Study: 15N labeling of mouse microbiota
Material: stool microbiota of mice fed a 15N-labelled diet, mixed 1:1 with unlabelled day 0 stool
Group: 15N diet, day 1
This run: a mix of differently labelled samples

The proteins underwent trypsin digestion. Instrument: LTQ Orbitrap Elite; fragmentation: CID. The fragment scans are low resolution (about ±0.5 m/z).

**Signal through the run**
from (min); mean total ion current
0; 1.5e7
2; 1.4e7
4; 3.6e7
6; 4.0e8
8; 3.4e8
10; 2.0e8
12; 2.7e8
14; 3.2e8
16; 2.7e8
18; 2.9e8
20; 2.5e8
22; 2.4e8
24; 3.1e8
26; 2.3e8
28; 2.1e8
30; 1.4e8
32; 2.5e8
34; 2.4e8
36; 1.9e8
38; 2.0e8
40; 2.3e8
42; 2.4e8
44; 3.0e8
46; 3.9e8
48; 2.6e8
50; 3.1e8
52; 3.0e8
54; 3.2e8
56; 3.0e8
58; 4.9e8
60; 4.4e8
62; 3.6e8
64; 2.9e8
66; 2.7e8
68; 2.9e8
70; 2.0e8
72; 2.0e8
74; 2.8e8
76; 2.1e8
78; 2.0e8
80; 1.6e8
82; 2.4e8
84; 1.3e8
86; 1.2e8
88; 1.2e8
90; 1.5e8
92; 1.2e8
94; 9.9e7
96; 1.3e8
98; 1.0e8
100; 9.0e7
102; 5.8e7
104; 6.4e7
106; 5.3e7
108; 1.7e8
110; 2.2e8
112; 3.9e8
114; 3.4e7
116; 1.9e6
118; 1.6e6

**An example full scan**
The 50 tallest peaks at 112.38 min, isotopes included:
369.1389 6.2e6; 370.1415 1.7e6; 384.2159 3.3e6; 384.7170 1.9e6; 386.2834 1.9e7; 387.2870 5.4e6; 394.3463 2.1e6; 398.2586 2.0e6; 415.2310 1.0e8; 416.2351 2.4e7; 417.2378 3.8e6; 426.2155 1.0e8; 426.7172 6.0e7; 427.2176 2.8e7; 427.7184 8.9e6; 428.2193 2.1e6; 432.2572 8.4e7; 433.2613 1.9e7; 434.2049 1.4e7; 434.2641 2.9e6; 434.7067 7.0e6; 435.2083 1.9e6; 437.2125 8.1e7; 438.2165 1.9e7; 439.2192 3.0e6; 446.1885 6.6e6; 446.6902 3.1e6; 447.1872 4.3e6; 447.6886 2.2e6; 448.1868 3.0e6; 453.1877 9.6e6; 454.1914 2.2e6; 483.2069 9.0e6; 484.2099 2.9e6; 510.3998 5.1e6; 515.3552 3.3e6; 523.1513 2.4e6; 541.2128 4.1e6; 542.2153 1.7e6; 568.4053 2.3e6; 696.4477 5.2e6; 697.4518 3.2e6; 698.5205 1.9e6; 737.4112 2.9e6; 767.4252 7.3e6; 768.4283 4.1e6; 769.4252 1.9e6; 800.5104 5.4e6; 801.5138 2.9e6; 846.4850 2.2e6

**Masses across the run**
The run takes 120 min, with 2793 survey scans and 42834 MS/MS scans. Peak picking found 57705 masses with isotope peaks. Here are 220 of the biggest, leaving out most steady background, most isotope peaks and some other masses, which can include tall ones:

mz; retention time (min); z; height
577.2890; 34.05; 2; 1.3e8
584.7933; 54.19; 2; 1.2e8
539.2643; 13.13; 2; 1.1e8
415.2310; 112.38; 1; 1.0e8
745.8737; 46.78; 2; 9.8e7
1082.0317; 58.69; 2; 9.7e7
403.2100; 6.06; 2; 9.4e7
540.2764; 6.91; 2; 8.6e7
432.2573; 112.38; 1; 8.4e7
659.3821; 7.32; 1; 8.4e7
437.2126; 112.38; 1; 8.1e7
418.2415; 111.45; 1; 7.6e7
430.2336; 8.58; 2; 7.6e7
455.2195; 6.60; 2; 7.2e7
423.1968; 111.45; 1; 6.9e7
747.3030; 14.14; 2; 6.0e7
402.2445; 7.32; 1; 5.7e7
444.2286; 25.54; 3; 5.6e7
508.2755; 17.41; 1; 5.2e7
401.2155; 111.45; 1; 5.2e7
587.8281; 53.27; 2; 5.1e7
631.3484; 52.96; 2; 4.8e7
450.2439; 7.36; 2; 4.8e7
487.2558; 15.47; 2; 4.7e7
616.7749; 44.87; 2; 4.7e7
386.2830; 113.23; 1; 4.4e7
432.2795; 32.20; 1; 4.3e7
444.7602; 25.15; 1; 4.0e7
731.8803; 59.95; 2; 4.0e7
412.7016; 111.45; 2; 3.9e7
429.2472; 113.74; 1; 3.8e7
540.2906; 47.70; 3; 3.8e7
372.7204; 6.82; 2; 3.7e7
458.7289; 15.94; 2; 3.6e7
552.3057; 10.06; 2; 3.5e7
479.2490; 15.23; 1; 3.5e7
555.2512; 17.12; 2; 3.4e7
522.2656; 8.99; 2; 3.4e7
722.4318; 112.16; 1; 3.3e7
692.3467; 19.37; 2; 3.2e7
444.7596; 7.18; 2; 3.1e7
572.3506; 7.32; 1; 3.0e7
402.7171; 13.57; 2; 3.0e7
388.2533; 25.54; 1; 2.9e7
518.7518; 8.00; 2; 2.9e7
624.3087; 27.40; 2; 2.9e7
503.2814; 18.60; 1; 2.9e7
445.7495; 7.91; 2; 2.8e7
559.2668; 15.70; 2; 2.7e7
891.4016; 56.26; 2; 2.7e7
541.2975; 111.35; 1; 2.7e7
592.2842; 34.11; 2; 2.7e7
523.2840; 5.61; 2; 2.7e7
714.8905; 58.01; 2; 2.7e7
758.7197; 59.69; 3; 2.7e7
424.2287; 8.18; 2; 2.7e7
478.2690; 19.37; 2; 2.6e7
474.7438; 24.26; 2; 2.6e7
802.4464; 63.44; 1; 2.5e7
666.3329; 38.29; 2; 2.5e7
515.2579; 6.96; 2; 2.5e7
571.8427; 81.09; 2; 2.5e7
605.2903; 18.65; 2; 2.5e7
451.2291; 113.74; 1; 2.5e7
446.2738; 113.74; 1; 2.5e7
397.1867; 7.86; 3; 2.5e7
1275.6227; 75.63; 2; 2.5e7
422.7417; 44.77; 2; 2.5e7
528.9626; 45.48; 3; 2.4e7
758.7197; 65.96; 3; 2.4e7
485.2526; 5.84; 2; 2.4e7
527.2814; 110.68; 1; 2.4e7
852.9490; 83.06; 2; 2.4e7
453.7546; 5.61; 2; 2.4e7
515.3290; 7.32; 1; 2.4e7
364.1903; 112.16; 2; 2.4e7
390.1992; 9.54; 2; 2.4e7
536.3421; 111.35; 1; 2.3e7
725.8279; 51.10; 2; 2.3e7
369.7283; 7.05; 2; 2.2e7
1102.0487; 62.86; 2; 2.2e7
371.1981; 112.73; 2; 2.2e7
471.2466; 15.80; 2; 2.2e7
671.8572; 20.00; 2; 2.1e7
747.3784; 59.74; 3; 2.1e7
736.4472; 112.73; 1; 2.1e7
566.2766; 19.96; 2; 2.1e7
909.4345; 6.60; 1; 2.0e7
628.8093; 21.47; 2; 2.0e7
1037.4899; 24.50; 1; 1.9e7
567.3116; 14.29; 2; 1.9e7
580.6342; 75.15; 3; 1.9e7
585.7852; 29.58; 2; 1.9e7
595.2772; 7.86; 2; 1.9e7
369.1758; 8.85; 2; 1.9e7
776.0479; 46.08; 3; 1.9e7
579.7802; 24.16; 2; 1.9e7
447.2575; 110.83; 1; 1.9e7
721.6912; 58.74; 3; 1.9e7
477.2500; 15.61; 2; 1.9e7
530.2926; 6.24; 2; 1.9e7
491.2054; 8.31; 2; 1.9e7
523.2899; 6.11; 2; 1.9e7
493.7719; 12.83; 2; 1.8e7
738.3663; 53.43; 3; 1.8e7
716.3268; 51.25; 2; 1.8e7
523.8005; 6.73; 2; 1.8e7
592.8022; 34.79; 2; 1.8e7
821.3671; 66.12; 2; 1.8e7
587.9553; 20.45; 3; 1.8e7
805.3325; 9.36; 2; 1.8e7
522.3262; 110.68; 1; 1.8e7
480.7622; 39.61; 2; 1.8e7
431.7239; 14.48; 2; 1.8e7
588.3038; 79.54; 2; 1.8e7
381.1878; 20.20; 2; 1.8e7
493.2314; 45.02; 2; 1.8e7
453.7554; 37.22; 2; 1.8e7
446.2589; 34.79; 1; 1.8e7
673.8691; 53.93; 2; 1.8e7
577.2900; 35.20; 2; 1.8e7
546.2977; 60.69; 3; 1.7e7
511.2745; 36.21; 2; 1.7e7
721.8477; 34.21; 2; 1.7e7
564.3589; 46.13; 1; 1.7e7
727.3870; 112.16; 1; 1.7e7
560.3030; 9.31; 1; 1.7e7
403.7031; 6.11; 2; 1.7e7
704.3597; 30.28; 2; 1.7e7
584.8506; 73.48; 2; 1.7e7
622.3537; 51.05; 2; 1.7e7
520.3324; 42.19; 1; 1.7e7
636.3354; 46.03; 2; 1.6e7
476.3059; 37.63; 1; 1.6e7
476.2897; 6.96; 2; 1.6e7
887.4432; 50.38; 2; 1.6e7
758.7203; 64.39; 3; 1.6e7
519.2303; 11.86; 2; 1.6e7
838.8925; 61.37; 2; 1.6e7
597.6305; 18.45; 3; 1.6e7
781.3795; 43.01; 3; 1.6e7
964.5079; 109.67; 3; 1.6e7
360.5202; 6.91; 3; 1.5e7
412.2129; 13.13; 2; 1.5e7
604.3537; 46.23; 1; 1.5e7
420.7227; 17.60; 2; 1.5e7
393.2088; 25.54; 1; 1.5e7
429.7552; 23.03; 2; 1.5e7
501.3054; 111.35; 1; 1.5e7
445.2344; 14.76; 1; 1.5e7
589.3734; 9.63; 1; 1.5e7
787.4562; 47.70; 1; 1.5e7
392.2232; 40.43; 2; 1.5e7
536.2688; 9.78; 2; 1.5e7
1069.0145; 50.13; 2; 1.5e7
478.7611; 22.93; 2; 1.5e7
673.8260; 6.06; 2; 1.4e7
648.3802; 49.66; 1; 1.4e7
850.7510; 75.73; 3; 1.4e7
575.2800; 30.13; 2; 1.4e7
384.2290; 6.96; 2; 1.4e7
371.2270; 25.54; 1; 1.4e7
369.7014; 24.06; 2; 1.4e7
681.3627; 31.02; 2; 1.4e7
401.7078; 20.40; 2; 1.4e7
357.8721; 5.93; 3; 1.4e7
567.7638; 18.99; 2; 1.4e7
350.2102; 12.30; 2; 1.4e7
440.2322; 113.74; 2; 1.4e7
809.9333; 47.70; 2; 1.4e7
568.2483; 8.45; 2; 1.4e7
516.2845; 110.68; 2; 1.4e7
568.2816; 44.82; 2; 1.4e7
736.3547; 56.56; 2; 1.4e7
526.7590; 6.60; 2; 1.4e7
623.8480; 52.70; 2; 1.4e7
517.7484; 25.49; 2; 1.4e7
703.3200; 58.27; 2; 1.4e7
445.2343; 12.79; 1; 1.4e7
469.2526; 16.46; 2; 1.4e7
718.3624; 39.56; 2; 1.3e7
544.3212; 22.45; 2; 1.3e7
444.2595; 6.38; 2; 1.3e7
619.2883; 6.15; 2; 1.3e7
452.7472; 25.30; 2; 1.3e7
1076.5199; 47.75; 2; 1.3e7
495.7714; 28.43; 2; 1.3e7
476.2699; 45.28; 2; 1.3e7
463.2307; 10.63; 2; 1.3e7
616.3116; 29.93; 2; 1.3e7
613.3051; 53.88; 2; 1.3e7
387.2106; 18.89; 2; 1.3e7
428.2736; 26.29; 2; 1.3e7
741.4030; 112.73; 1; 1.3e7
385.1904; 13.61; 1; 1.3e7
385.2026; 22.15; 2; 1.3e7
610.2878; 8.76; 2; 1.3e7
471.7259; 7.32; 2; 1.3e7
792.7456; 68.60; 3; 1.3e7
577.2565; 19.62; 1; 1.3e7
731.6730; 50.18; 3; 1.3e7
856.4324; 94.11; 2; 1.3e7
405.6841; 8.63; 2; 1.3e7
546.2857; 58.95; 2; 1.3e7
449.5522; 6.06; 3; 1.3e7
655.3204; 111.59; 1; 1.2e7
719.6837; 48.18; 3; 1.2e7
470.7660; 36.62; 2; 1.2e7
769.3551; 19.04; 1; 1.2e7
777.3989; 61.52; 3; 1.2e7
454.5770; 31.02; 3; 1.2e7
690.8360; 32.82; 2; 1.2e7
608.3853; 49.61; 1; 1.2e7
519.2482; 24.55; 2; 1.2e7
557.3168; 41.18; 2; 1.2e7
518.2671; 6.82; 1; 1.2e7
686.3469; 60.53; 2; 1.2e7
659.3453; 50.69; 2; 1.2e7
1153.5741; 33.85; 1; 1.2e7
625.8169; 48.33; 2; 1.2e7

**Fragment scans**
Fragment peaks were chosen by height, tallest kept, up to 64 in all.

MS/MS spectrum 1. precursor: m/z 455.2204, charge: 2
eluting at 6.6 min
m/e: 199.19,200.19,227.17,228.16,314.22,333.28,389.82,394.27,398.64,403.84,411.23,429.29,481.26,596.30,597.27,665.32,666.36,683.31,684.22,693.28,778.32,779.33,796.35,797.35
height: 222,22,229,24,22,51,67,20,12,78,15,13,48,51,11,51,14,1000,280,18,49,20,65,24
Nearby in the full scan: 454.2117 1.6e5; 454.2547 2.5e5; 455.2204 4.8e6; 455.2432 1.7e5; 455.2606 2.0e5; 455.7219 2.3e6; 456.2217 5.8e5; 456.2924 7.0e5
Interpretation: ILSDSSC[Carbamidomethyl]K - 99%
Fragment annotation: 683.31 is y6, 684.22 is y6 iso1, 227.17 is b2, 199.19 is a2, 389.82 is y7-H2O++, 796.35 is y7, 596.30 is y5, 333.28 is y6-H2O++, 665.32 is y6-H2O, 778.32 is y7-H2O, 481.26 is y4, 797.35 is y7 iso1, 314.22 is b3, 394.27 is y3, 411.23 is b4-H2O, 429.29 is b4, 597.27 is y5 iso1

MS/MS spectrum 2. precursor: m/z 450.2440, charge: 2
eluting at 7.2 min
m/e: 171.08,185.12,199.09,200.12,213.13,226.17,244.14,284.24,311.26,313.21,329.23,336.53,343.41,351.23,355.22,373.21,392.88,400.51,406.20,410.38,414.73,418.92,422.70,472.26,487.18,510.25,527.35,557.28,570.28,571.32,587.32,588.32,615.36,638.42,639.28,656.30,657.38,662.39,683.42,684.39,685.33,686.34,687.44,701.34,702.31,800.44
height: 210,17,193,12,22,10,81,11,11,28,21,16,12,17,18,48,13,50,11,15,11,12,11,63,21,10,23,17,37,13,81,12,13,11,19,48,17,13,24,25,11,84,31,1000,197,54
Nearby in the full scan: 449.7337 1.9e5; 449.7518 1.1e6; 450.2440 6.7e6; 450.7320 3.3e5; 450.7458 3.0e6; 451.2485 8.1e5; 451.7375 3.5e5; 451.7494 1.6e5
Interpretation: VVNDVEPK - 99%
Fragment annotation: 701.34 is y6, 171.08 is a2, 702.31 is y6 iso1, 199.09 is b2, 587.32 is y5, 244.14 is y2, 472.26 is y4, 800.44 is y7, 656.30 is b6, 373.21 is y3, 570.28 is y5-NH3, 313.21 is b3, 684.39 is y6-NH3, 683.42 is y6-H2O, 527.35 is b5, 657.38 is b6 iso1, 571.32 is y5-NH3 iso1, 588.32 is y5 iso1, 685.33 is y6-NH3 iso1

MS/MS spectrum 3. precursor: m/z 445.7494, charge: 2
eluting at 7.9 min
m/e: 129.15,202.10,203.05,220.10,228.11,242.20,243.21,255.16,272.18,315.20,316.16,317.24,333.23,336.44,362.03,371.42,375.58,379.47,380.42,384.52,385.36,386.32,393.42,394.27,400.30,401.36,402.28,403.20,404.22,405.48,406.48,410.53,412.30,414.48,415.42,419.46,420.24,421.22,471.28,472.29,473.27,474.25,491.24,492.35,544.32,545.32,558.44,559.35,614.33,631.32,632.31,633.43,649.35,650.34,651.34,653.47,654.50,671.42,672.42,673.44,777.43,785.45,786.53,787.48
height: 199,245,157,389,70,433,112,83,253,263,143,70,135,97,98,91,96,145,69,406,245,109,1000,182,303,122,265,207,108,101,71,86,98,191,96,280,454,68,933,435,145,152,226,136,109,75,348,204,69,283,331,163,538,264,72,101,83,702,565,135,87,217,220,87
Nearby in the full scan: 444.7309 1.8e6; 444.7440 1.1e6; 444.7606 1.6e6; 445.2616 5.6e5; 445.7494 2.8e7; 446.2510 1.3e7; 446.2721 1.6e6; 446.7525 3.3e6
Interpretation: LKSAASLNS - 99%
Fragment annotation: 393.42 is b8++, 471.28 is b5, 671.42 is b7, 649.35 is y7, 420.24 is y4, 242.20 is b2, 220.10 is y2, 558.44 is b6, 400.30 is b4, 631.32 is y7-H2O, 650.34 is y7 iso1, 315.20 is y3-H2O, 202.10 is y2-H2O, 491.24 is y5, 785.45 is b8, 474.25 is y5-NH3, 333.23 is y3, 544.32 is y6-H2O, 653.47 is b7-H2O, 777.43 is y8, 421.22 is y4 iso1

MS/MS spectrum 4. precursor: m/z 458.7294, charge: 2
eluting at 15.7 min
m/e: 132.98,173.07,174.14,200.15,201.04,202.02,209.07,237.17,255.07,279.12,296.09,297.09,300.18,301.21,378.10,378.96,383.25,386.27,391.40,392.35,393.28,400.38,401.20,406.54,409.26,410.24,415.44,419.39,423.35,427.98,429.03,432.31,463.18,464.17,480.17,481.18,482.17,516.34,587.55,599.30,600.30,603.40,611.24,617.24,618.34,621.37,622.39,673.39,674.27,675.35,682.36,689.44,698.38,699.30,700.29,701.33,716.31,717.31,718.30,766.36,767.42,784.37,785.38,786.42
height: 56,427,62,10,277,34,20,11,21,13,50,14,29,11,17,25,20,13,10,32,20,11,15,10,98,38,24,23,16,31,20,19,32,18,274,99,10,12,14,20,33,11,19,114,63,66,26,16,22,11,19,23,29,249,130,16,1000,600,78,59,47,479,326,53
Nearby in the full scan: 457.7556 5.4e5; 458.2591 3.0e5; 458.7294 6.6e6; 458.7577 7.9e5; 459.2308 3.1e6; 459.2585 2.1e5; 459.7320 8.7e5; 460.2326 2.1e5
Interpretation: SIVHPSYN - 99%
Fragment annotation: 716.31 is y6, 717.31 is y6 iso1, 784.37 is b7, 173.07 is a2, 201.04 is b2, 480.17 is y4, 699.30 is y6-NH3, 700.29 is y6-NH3 iso1, 617.24 is y5, 481.18 is y4 iso1, 409.26 is a4, 621.37 is b6, 766.36 is b7-H2O, 132.98 is y1, 296.09 is y2, 600.30 is y5-NH3, 463.18 is y4-NH3, 698.38 is y6-H2O, 300.18 is b3, 622.39 is b6 iso1

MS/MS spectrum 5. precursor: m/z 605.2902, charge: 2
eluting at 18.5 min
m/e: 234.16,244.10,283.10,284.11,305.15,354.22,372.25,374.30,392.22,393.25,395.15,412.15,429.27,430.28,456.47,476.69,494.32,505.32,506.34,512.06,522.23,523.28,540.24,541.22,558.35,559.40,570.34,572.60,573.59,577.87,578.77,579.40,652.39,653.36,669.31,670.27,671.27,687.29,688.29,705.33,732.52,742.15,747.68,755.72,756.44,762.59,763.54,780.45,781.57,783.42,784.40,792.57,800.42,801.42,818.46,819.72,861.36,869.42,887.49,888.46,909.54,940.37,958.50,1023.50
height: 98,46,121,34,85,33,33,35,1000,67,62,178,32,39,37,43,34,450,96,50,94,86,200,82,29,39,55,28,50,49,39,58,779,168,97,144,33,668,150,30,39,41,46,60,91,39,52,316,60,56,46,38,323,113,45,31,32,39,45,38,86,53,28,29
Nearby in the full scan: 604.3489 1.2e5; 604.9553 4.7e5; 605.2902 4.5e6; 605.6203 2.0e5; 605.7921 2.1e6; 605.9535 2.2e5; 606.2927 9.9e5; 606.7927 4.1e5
Interpretation: EGNEQFISASK - 99%
Fragment annotation: 392.22 is y4, 652.39 is y6, 687.29 is b6-H2O, 505.32 is y5, 800.42 is b7-H2O, 780.45 is y7, 540.24 is b5-H2O, 412.15 is b4-H2O, 653.36 is y6 iso1, 283.10 is b3-H2O, 801.42 is b7-H2O iso1, 234.16 is y2, 506.34 is y5 iso1, 909.54 is y8, 305.15 is y3, 393.25 is y4 iso1, 781.57 is y7 iso1, 818.46 is b7, 887.49 is b8-H2O, 430.28 is b4, 374.30 is y4-H2O, 705.33 is b6, 558.35 is b5, 1023.50 is y9, 958.50 is b9-H2O

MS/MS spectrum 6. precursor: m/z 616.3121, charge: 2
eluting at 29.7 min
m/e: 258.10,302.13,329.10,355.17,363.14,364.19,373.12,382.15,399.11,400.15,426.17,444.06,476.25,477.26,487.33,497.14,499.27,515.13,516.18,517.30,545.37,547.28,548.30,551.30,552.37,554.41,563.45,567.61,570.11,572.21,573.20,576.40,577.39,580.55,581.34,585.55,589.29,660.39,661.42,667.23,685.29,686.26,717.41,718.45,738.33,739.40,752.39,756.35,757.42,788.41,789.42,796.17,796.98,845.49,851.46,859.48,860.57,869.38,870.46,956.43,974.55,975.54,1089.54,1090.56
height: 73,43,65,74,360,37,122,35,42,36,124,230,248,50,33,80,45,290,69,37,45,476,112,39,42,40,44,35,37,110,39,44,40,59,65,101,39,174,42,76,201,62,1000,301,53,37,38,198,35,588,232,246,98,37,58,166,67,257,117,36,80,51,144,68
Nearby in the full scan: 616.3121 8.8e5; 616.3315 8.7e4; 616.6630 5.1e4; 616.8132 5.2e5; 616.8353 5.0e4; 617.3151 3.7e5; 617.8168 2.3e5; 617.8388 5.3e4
Interpretation: AADDAAGLAISEK - 99%
Fragment annotation: 717.41 is y7, 788.41 is y8, 547.28 is y5, 363.14 is y3, 718.45 is y7 iso1, 515.13 is b6, 869.38 is b10, 476.25 is y4, 789.42 is y8 iso1, 444.06 is b5, 685.29 is b8, 756.35 is b9, 660.39 is y6, 859.48 is y9, 1089.54 is y11, 426.17 is b5-H2O, 373.12 is b4, 870.46 is b10 iso1, 548.30 is y5 iso1, 572.21 is b7, 974.55 is y10, 497.14 is b6-H2O, 667.23 is b8-H2O, 355.17 is b4-H2O, 516.18 is b6 iso1, 1090.56 is y11 iso1, 860.57 is y9 iso1, 686.26 is b8 iso1, 851.46 is b10-H2O, 738.33 is b9-H2O, 975.54 is y10 iso1, 477.26 is y4 iso1, 545.37 is y11++, 661.42 is y6 iso1, 573.20 is b7 iso1, 364.19 is y3 iso1, 956.43 is b11, 757.42 is b9 iso1

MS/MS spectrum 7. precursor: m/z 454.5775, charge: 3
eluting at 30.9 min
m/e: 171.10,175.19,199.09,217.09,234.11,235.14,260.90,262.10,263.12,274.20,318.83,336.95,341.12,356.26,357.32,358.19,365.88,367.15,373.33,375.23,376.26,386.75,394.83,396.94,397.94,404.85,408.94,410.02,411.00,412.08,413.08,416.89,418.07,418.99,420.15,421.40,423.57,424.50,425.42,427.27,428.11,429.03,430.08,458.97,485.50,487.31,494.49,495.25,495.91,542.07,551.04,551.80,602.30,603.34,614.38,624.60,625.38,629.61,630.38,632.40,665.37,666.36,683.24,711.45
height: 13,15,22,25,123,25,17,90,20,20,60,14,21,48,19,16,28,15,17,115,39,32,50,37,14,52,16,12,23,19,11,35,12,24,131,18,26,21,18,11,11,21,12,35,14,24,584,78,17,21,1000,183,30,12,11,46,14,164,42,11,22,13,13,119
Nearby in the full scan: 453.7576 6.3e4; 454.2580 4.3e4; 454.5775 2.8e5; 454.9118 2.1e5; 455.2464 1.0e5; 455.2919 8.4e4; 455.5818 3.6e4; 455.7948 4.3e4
Interpretation: NFLAGEKDNVVR - 99%
Fragment annotation: 551.04 is y10++, 494.49 is y9++, 234.11 is a2, 375.23 is b3, 262.10 is b2, 356.26 is y3-NH3, 376.26 is b3 iso1, 458.97 is y8++, 602.30 is y5, 365.88 is y6++, 487.31 is y4, 603.34 is y5 iso1

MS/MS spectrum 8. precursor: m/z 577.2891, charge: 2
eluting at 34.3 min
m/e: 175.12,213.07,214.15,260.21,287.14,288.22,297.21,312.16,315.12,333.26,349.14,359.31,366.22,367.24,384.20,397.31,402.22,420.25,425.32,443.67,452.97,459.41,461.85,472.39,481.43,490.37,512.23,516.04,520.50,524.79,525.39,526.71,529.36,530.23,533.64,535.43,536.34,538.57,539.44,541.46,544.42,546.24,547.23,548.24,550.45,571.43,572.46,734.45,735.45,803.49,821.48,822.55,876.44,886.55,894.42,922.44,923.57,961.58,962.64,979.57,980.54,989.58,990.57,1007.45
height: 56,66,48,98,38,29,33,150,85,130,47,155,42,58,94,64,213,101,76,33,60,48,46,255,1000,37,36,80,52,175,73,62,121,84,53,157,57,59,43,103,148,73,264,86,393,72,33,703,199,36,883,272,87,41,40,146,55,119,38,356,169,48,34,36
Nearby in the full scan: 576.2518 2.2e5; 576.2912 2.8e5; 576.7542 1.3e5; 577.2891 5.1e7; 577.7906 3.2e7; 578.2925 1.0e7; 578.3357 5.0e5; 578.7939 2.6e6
Interpretation: SSGTSYPDVLK - 99%
Fragment annotation: 481.43 is y9-H2O++, 821.48 is y7, 734.45 is y6, 979.57 is y9, 822.55 is y7 iso1, 402.22 is b5-H2O, 735.45 is y6 iso1, 524.79 is y10-H2O++, 980.54 is y9 iso1, 359.31 is y3, 922.44 is y8, 333.26 is b4, 961.58 is y9-H2O, 420.25 is b5, 260.21 is y2, 876.44 is b9-H2O, 315.12 is b4-H2O, 571.43 is y5, 175.12 is b2, 923.57 is y8 iso1, 989.58 is b10-H2O, 461.85 is y8++, 894.42 is b9, 962.64 is y9-H2O iso1, 490.37 is y9++, 1007.45 is b10, 803.49 is y7-H2O, 990.57 is b10-H2O iso1, 572.46 is y5 iso1

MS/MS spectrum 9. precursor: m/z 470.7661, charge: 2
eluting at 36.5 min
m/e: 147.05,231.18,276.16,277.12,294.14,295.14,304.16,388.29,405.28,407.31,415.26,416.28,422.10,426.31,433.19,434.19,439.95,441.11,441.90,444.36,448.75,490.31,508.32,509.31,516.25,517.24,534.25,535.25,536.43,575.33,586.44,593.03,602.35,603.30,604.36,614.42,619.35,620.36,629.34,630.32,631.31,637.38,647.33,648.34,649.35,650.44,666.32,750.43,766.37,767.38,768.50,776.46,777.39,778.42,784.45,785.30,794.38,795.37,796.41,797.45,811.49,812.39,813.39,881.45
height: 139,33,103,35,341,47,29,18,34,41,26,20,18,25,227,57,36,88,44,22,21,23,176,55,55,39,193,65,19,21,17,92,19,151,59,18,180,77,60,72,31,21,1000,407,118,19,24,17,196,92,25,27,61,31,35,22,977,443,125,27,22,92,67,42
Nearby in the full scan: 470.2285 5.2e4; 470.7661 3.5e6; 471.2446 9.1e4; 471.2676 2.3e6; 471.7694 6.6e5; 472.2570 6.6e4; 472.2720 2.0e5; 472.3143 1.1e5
Interpretation: RFETLFK - 99%
Fragment annotation: 647.33 is b5, 794.38 is b6, 795.37 is b6 iso1, 648.34 is b5 iso1, 294.14 is y2, 433.19 is b3, 766.37 is y6-H2O or a6, 534.25 is b4, 619.35 is y5-H2O or a5, 508.32 is y4, 147.05 is y1, 276.16 is a2 or y2-H2O, 630.32 is b5-NH3, 535.25 is b4 iso1, 777.39 is b6-NH3, 629.34 is b5-H2O, 434.19 is b3 iso1, 509.31 is y4 iso1, 516.25 is b4-H2O, 407.31 is y3, 784.45 is y6, 405.28 is a3, 631.31 is b5-NH3 iso1, 778.42 is b6-NH3 iso1, 304.16 is b2, 776.46 is b6-H2O, 415.26 is b3-H2O, 490.31 is y4-H2O, 785.30 is y6 iso1, 637.38 is y5

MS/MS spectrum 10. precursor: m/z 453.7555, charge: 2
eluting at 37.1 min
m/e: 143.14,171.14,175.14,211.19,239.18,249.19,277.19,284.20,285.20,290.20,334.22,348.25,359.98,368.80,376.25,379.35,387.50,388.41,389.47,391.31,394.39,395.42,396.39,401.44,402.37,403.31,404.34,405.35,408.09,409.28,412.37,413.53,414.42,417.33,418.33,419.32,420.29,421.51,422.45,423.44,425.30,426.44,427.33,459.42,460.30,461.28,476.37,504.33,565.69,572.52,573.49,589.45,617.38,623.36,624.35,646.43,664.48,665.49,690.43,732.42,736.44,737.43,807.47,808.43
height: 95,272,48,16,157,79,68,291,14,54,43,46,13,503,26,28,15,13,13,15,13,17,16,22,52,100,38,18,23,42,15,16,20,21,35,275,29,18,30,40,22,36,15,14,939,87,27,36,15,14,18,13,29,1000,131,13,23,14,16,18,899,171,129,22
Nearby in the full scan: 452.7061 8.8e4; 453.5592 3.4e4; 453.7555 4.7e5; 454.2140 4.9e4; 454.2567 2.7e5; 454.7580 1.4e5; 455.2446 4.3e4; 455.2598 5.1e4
Interpretation: VALYGIDR - 99%
Fragment annotation: 623.36 is y5, 460.30 is y4, 736.44 is y6, 368.80 is y6++, 284.20 is b3, 419.32 is a4, 171.14 is b2, 737.43 is y6 iso1, 624.35 is y5 iso1, 807.47 is y7, 403.31 is y3, 143.14 is a2, 461.28 is y4 iso1, 290.20 is y2, 175.14 is y1, 504.33 is b5, 617.38 is b6, 476.37 is a5, 808.43 is y7 iso1

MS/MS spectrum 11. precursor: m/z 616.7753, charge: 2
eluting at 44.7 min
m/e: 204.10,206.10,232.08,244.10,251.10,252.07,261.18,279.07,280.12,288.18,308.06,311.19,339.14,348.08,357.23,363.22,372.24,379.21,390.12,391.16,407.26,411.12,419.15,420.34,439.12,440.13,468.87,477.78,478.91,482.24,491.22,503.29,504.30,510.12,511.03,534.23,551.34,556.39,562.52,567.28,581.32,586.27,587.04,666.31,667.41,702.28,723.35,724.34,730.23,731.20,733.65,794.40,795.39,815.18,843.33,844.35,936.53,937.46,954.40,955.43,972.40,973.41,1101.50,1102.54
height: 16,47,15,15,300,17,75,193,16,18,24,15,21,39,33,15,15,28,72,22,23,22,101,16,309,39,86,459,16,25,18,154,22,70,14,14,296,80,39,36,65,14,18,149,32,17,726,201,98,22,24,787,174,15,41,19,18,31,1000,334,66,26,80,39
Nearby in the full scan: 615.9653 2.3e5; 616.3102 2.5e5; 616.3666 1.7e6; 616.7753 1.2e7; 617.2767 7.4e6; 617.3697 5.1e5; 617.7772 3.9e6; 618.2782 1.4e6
Interpretation: MFC[Carbamidomethyl]AGYLEGGK - 99%
Fragment annotation: 954.40 is y9, 794.40 is y8, 723.35 is y7, 477.78 is y9++, 955.43 is y9 iso1, 439.12 is b3, 251.10 is a2, 551.34 is y10++, 724.34 is y7 iso1, 279.07 is b2, 795.39 is y8 iso1, 503.29 is y5, 666.31 is y6, 730.23 is b6, 468.87 is y9-H2O++, 1101.50 is y10, 390.12 is y4, 510.12 is b4, 972.40 is b8, 843.33 is b7, 1102.54 is y10 iso1, 440.13 is b3 iso1, 567.28 is b5, 667.41 is y6 iso1, 937.46 is y9-NH3, 973.41 is b8 iso1, 482.24 is a4, 391.16 is y4 iso1, 504.30 is y5 iso1, 731.20 is b6 iso1, 411.12 is a3, 844.35 is b7 iso1, 204.10 is y2, 511.03 is b4 iso1

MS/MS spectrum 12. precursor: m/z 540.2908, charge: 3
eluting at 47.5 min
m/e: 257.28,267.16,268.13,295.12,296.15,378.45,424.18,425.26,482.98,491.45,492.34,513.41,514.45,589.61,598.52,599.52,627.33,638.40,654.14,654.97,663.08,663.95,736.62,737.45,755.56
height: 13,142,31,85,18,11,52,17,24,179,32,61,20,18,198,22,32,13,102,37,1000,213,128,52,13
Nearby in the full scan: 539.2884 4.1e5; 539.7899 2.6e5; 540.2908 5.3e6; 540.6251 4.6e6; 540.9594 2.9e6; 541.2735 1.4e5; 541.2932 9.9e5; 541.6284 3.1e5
Interpretation: FFEITPEKNPQLR - 99%
Fragment annotation: 663.08 is y11++, 598.52 is y10++, 491.45 is y8++ or y12+++, 267.16 is a2, 736.62 is y12++, 654.14 is y11-H2O++, 295.12 is b2, 513.41 is y4, 424.18 is b3, 627.33 is y5, 514.45 is y4 iso1, 425.26 is b3 iso1, 755.56 is y6

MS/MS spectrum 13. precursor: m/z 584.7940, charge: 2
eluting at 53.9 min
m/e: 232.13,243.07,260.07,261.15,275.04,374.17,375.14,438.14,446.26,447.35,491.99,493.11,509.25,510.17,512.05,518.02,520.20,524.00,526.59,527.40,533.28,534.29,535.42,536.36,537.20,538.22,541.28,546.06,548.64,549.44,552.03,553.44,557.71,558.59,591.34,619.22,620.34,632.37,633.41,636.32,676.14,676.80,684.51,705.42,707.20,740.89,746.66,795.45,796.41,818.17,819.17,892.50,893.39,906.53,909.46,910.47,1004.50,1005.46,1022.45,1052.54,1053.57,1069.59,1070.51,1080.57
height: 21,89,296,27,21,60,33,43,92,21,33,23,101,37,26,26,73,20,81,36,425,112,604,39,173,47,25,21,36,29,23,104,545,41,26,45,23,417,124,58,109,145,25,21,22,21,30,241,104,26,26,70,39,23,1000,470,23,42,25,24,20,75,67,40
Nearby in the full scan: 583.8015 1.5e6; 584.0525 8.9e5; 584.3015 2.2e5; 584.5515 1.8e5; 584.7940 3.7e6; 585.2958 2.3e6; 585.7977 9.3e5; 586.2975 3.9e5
Interpretation: VC[Carbamidomethyl]NYVSWIK - 99%
Fragment annotation: 909.46 is y7, 535.42 is y8++, 910.47 is y7 iso1, 533.28 is y4, 632.37 is y5, 260.07 is b2, 795.45 is y6, 537.20 is b4, 633.41 is y5 iso1, 534.29 is y4 iso1, 796.41 is y6 iso1, 509.25 is a4, 446.26 is y3, 243.07 is y2-NH3 or b2-NH3, 1069.59 is y8, 520.20 is b4-NH3, 374.17 is b3, 636.32 is b5, 538.22 is b4 iso1, 619.22 is b5-NH3, 1005.46 is b8-NH3, 1022.45 is b8, 1052.54 is y8-NH3, 620.34 is b5-NH3 iso1, 1004.50 is b8-H2O, 447.35 is y3 iso1, 232.13 is a2, 1053.57 is y8-NH3 iso1

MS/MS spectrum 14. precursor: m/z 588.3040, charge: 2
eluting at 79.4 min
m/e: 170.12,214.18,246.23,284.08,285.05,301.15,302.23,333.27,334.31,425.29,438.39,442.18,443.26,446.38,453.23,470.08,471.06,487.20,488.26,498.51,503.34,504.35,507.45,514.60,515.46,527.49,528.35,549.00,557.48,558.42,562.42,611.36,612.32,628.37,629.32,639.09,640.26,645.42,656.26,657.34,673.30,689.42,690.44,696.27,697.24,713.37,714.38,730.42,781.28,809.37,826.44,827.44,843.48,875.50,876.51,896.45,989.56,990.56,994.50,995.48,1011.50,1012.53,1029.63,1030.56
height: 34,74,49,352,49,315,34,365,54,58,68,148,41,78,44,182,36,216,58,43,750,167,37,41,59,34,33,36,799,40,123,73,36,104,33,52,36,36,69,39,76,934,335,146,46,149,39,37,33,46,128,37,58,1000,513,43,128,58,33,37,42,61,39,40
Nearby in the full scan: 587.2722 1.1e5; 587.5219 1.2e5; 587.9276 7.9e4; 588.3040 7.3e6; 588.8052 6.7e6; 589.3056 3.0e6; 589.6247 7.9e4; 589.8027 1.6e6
Interpretation: WNWWGLSVK - 99%
Fragment annotation: 875.50 is y7, 689.42 is y6, 503.34 is y5, 876.51 is y7 iso1, 333.27 is y3, 284.08 is b2-NH3, 690.44 is y6 iso1, 301.15 is b2, 487.20 is b3, 470.08 is b3-NH3, 504.35 is y5 iso1, 713.37 is b5-NH3, 989.56 is y8, 826.44 is b6-NH3, 446.38 is y4, 673.30 is b4, 656.26 is b4-NH3, 1012.53 is b8-NH3, 488.26 is b3 iso1, 843.48 is b6, 990.56 is y8 iso1, 246.23 is y2, 1011.50 is b8-H2O, 1029.63 is b8, 714.38 is b5-NH3 iso1, 827.44 is b6-NH3 iso1, 730.42 is b5, 471.06 is b3-NH3 iso1

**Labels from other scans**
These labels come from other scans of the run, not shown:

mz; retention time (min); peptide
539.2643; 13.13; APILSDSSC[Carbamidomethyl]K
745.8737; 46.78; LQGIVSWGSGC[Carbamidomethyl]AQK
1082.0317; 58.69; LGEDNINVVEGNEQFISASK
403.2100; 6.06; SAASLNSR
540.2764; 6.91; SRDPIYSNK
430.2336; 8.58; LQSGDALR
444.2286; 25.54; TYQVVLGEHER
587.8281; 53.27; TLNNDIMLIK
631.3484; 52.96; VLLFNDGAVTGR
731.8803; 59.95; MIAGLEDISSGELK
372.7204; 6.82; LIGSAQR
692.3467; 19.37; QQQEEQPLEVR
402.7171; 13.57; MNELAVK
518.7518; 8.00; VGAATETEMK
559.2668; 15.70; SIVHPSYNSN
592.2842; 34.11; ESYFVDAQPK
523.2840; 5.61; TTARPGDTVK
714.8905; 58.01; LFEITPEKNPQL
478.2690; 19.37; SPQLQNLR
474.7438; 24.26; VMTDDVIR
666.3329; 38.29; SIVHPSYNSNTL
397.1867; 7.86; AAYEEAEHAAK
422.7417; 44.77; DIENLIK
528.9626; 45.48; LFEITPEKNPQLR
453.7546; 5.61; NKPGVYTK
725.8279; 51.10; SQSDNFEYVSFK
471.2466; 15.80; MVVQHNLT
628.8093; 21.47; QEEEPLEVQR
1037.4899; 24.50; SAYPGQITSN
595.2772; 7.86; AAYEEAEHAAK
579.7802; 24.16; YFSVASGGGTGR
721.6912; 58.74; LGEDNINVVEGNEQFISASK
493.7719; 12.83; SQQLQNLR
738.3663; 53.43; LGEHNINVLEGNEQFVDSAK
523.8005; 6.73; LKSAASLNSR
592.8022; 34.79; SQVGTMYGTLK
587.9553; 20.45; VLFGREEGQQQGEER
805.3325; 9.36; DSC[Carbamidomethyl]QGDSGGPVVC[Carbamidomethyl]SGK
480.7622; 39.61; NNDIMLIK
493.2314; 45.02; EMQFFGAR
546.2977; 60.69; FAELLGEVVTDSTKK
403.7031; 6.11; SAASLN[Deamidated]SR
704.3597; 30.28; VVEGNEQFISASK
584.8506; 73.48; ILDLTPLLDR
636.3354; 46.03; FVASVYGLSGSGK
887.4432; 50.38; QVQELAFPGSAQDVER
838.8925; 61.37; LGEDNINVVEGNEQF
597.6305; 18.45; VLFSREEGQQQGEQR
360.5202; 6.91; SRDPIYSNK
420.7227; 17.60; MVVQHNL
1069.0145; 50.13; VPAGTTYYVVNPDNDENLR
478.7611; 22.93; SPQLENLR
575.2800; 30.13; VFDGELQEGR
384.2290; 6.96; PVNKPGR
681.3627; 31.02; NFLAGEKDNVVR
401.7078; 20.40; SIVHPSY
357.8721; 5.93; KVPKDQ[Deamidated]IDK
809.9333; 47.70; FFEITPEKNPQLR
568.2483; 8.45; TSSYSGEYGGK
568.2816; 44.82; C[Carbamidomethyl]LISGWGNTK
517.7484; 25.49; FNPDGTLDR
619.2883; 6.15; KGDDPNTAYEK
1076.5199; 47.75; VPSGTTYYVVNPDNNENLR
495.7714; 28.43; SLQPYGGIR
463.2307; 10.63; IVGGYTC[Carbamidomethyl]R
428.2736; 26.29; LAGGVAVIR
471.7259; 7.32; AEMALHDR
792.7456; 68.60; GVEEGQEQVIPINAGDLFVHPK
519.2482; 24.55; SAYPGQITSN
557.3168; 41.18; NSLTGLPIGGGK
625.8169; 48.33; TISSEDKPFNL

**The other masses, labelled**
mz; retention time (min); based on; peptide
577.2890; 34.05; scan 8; SSGTSYPDVLK
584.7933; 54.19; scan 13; VC[Carbamidomethyl]NYVSWIK
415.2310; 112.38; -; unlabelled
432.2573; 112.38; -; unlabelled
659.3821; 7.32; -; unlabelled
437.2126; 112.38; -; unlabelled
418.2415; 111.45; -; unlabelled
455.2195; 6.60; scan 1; ILSDSSC[Carbamidomethyl]K
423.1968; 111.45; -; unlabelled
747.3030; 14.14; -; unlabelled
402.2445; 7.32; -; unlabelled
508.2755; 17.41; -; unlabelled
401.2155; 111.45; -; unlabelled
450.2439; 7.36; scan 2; VVNDVEPK
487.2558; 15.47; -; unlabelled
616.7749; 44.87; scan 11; MFC[Carbamidomethyl]AGYLEGGK
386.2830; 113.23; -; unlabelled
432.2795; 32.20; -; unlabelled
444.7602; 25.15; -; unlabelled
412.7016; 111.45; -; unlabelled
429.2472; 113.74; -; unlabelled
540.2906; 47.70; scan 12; FFEITPEKNPQLR
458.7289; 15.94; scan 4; SIVHPSYN
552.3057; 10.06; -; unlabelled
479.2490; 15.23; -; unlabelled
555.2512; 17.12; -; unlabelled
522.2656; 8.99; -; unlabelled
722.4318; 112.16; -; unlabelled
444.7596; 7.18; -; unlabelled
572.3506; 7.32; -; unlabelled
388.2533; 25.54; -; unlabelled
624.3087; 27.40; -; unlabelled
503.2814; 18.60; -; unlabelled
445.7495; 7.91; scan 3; LKSAASLNS
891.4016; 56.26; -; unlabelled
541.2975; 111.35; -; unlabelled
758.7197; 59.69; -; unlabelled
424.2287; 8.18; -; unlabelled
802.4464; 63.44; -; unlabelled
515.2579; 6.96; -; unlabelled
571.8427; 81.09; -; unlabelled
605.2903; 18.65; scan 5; EGNEQFISASK
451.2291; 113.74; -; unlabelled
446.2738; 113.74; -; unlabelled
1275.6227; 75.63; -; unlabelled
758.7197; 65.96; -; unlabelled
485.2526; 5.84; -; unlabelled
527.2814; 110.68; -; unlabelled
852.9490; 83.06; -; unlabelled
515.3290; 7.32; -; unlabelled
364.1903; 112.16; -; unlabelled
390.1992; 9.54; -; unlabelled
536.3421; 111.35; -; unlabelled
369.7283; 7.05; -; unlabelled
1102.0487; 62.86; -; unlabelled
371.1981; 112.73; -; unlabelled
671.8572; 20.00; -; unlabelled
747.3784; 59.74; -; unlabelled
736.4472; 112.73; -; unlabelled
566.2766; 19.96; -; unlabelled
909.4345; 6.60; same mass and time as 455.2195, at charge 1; ILSDSSC[Carbamidomethyl]K
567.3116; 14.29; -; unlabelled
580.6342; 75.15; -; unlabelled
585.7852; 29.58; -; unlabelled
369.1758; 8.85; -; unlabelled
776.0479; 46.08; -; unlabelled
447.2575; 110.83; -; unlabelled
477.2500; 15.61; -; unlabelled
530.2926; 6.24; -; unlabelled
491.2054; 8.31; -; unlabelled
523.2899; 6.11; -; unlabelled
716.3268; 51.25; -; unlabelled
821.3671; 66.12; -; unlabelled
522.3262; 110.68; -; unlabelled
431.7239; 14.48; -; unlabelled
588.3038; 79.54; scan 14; WNWWGLSVK
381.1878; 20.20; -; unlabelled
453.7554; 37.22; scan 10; VALYGIDR
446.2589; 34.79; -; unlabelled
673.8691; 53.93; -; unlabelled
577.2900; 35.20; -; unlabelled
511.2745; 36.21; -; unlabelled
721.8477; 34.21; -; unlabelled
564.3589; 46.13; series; likely a PEG-type polymer or detergent, in a series 44.026 Da apart in neutral mass
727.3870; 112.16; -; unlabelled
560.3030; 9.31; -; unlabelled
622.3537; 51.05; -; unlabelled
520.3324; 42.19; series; likely a PEG-type polymer or detergent, in a series 44.026 Da apart in neutral mass
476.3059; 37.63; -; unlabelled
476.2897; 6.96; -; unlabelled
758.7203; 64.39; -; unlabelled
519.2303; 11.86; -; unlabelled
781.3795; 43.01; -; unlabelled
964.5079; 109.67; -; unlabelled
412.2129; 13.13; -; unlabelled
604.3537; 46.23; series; likely a PEG-type polymer or detergent, in a series 44.026 Da apart in neutral mass
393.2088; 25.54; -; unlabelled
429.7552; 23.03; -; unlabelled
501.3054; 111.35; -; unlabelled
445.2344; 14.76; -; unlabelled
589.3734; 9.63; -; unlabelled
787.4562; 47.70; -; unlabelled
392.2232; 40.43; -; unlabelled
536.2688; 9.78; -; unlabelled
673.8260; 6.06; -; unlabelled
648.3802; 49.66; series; likely a PEG-type polymer or detergent, in a series 44.026 Da apart in neutral mass
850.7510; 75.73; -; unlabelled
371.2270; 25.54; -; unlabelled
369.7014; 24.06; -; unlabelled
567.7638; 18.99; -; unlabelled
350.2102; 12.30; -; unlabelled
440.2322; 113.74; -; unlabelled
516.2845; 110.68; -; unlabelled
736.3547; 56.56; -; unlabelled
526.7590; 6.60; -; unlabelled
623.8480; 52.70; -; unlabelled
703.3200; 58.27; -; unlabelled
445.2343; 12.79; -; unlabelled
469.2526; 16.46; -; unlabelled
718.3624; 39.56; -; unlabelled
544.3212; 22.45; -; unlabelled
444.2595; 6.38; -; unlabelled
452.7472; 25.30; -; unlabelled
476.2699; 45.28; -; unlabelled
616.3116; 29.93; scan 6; AADDAAGLAISEK
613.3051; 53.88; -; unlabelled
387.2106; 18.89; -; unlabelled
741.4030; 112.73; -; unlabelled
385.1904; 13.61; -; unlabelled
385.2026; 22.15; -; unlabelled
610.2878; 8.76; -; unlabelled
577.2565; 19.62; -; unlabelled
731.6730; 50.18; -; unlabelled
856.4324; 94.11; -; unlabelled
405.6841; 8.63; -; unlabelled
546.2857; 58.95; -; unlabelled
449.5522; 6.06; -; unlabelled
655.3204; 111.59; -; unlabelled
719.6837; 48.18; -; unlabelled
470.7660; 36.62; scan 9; RFETLFK
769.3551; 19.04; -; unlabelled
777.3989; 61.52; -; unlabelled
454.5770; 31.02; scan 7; NFLAGEKDNVVR
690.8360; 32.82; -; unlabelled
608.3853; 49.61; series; likely a PEG-type polymer or detergent, in a series 44.026 Da apart in neutral mass
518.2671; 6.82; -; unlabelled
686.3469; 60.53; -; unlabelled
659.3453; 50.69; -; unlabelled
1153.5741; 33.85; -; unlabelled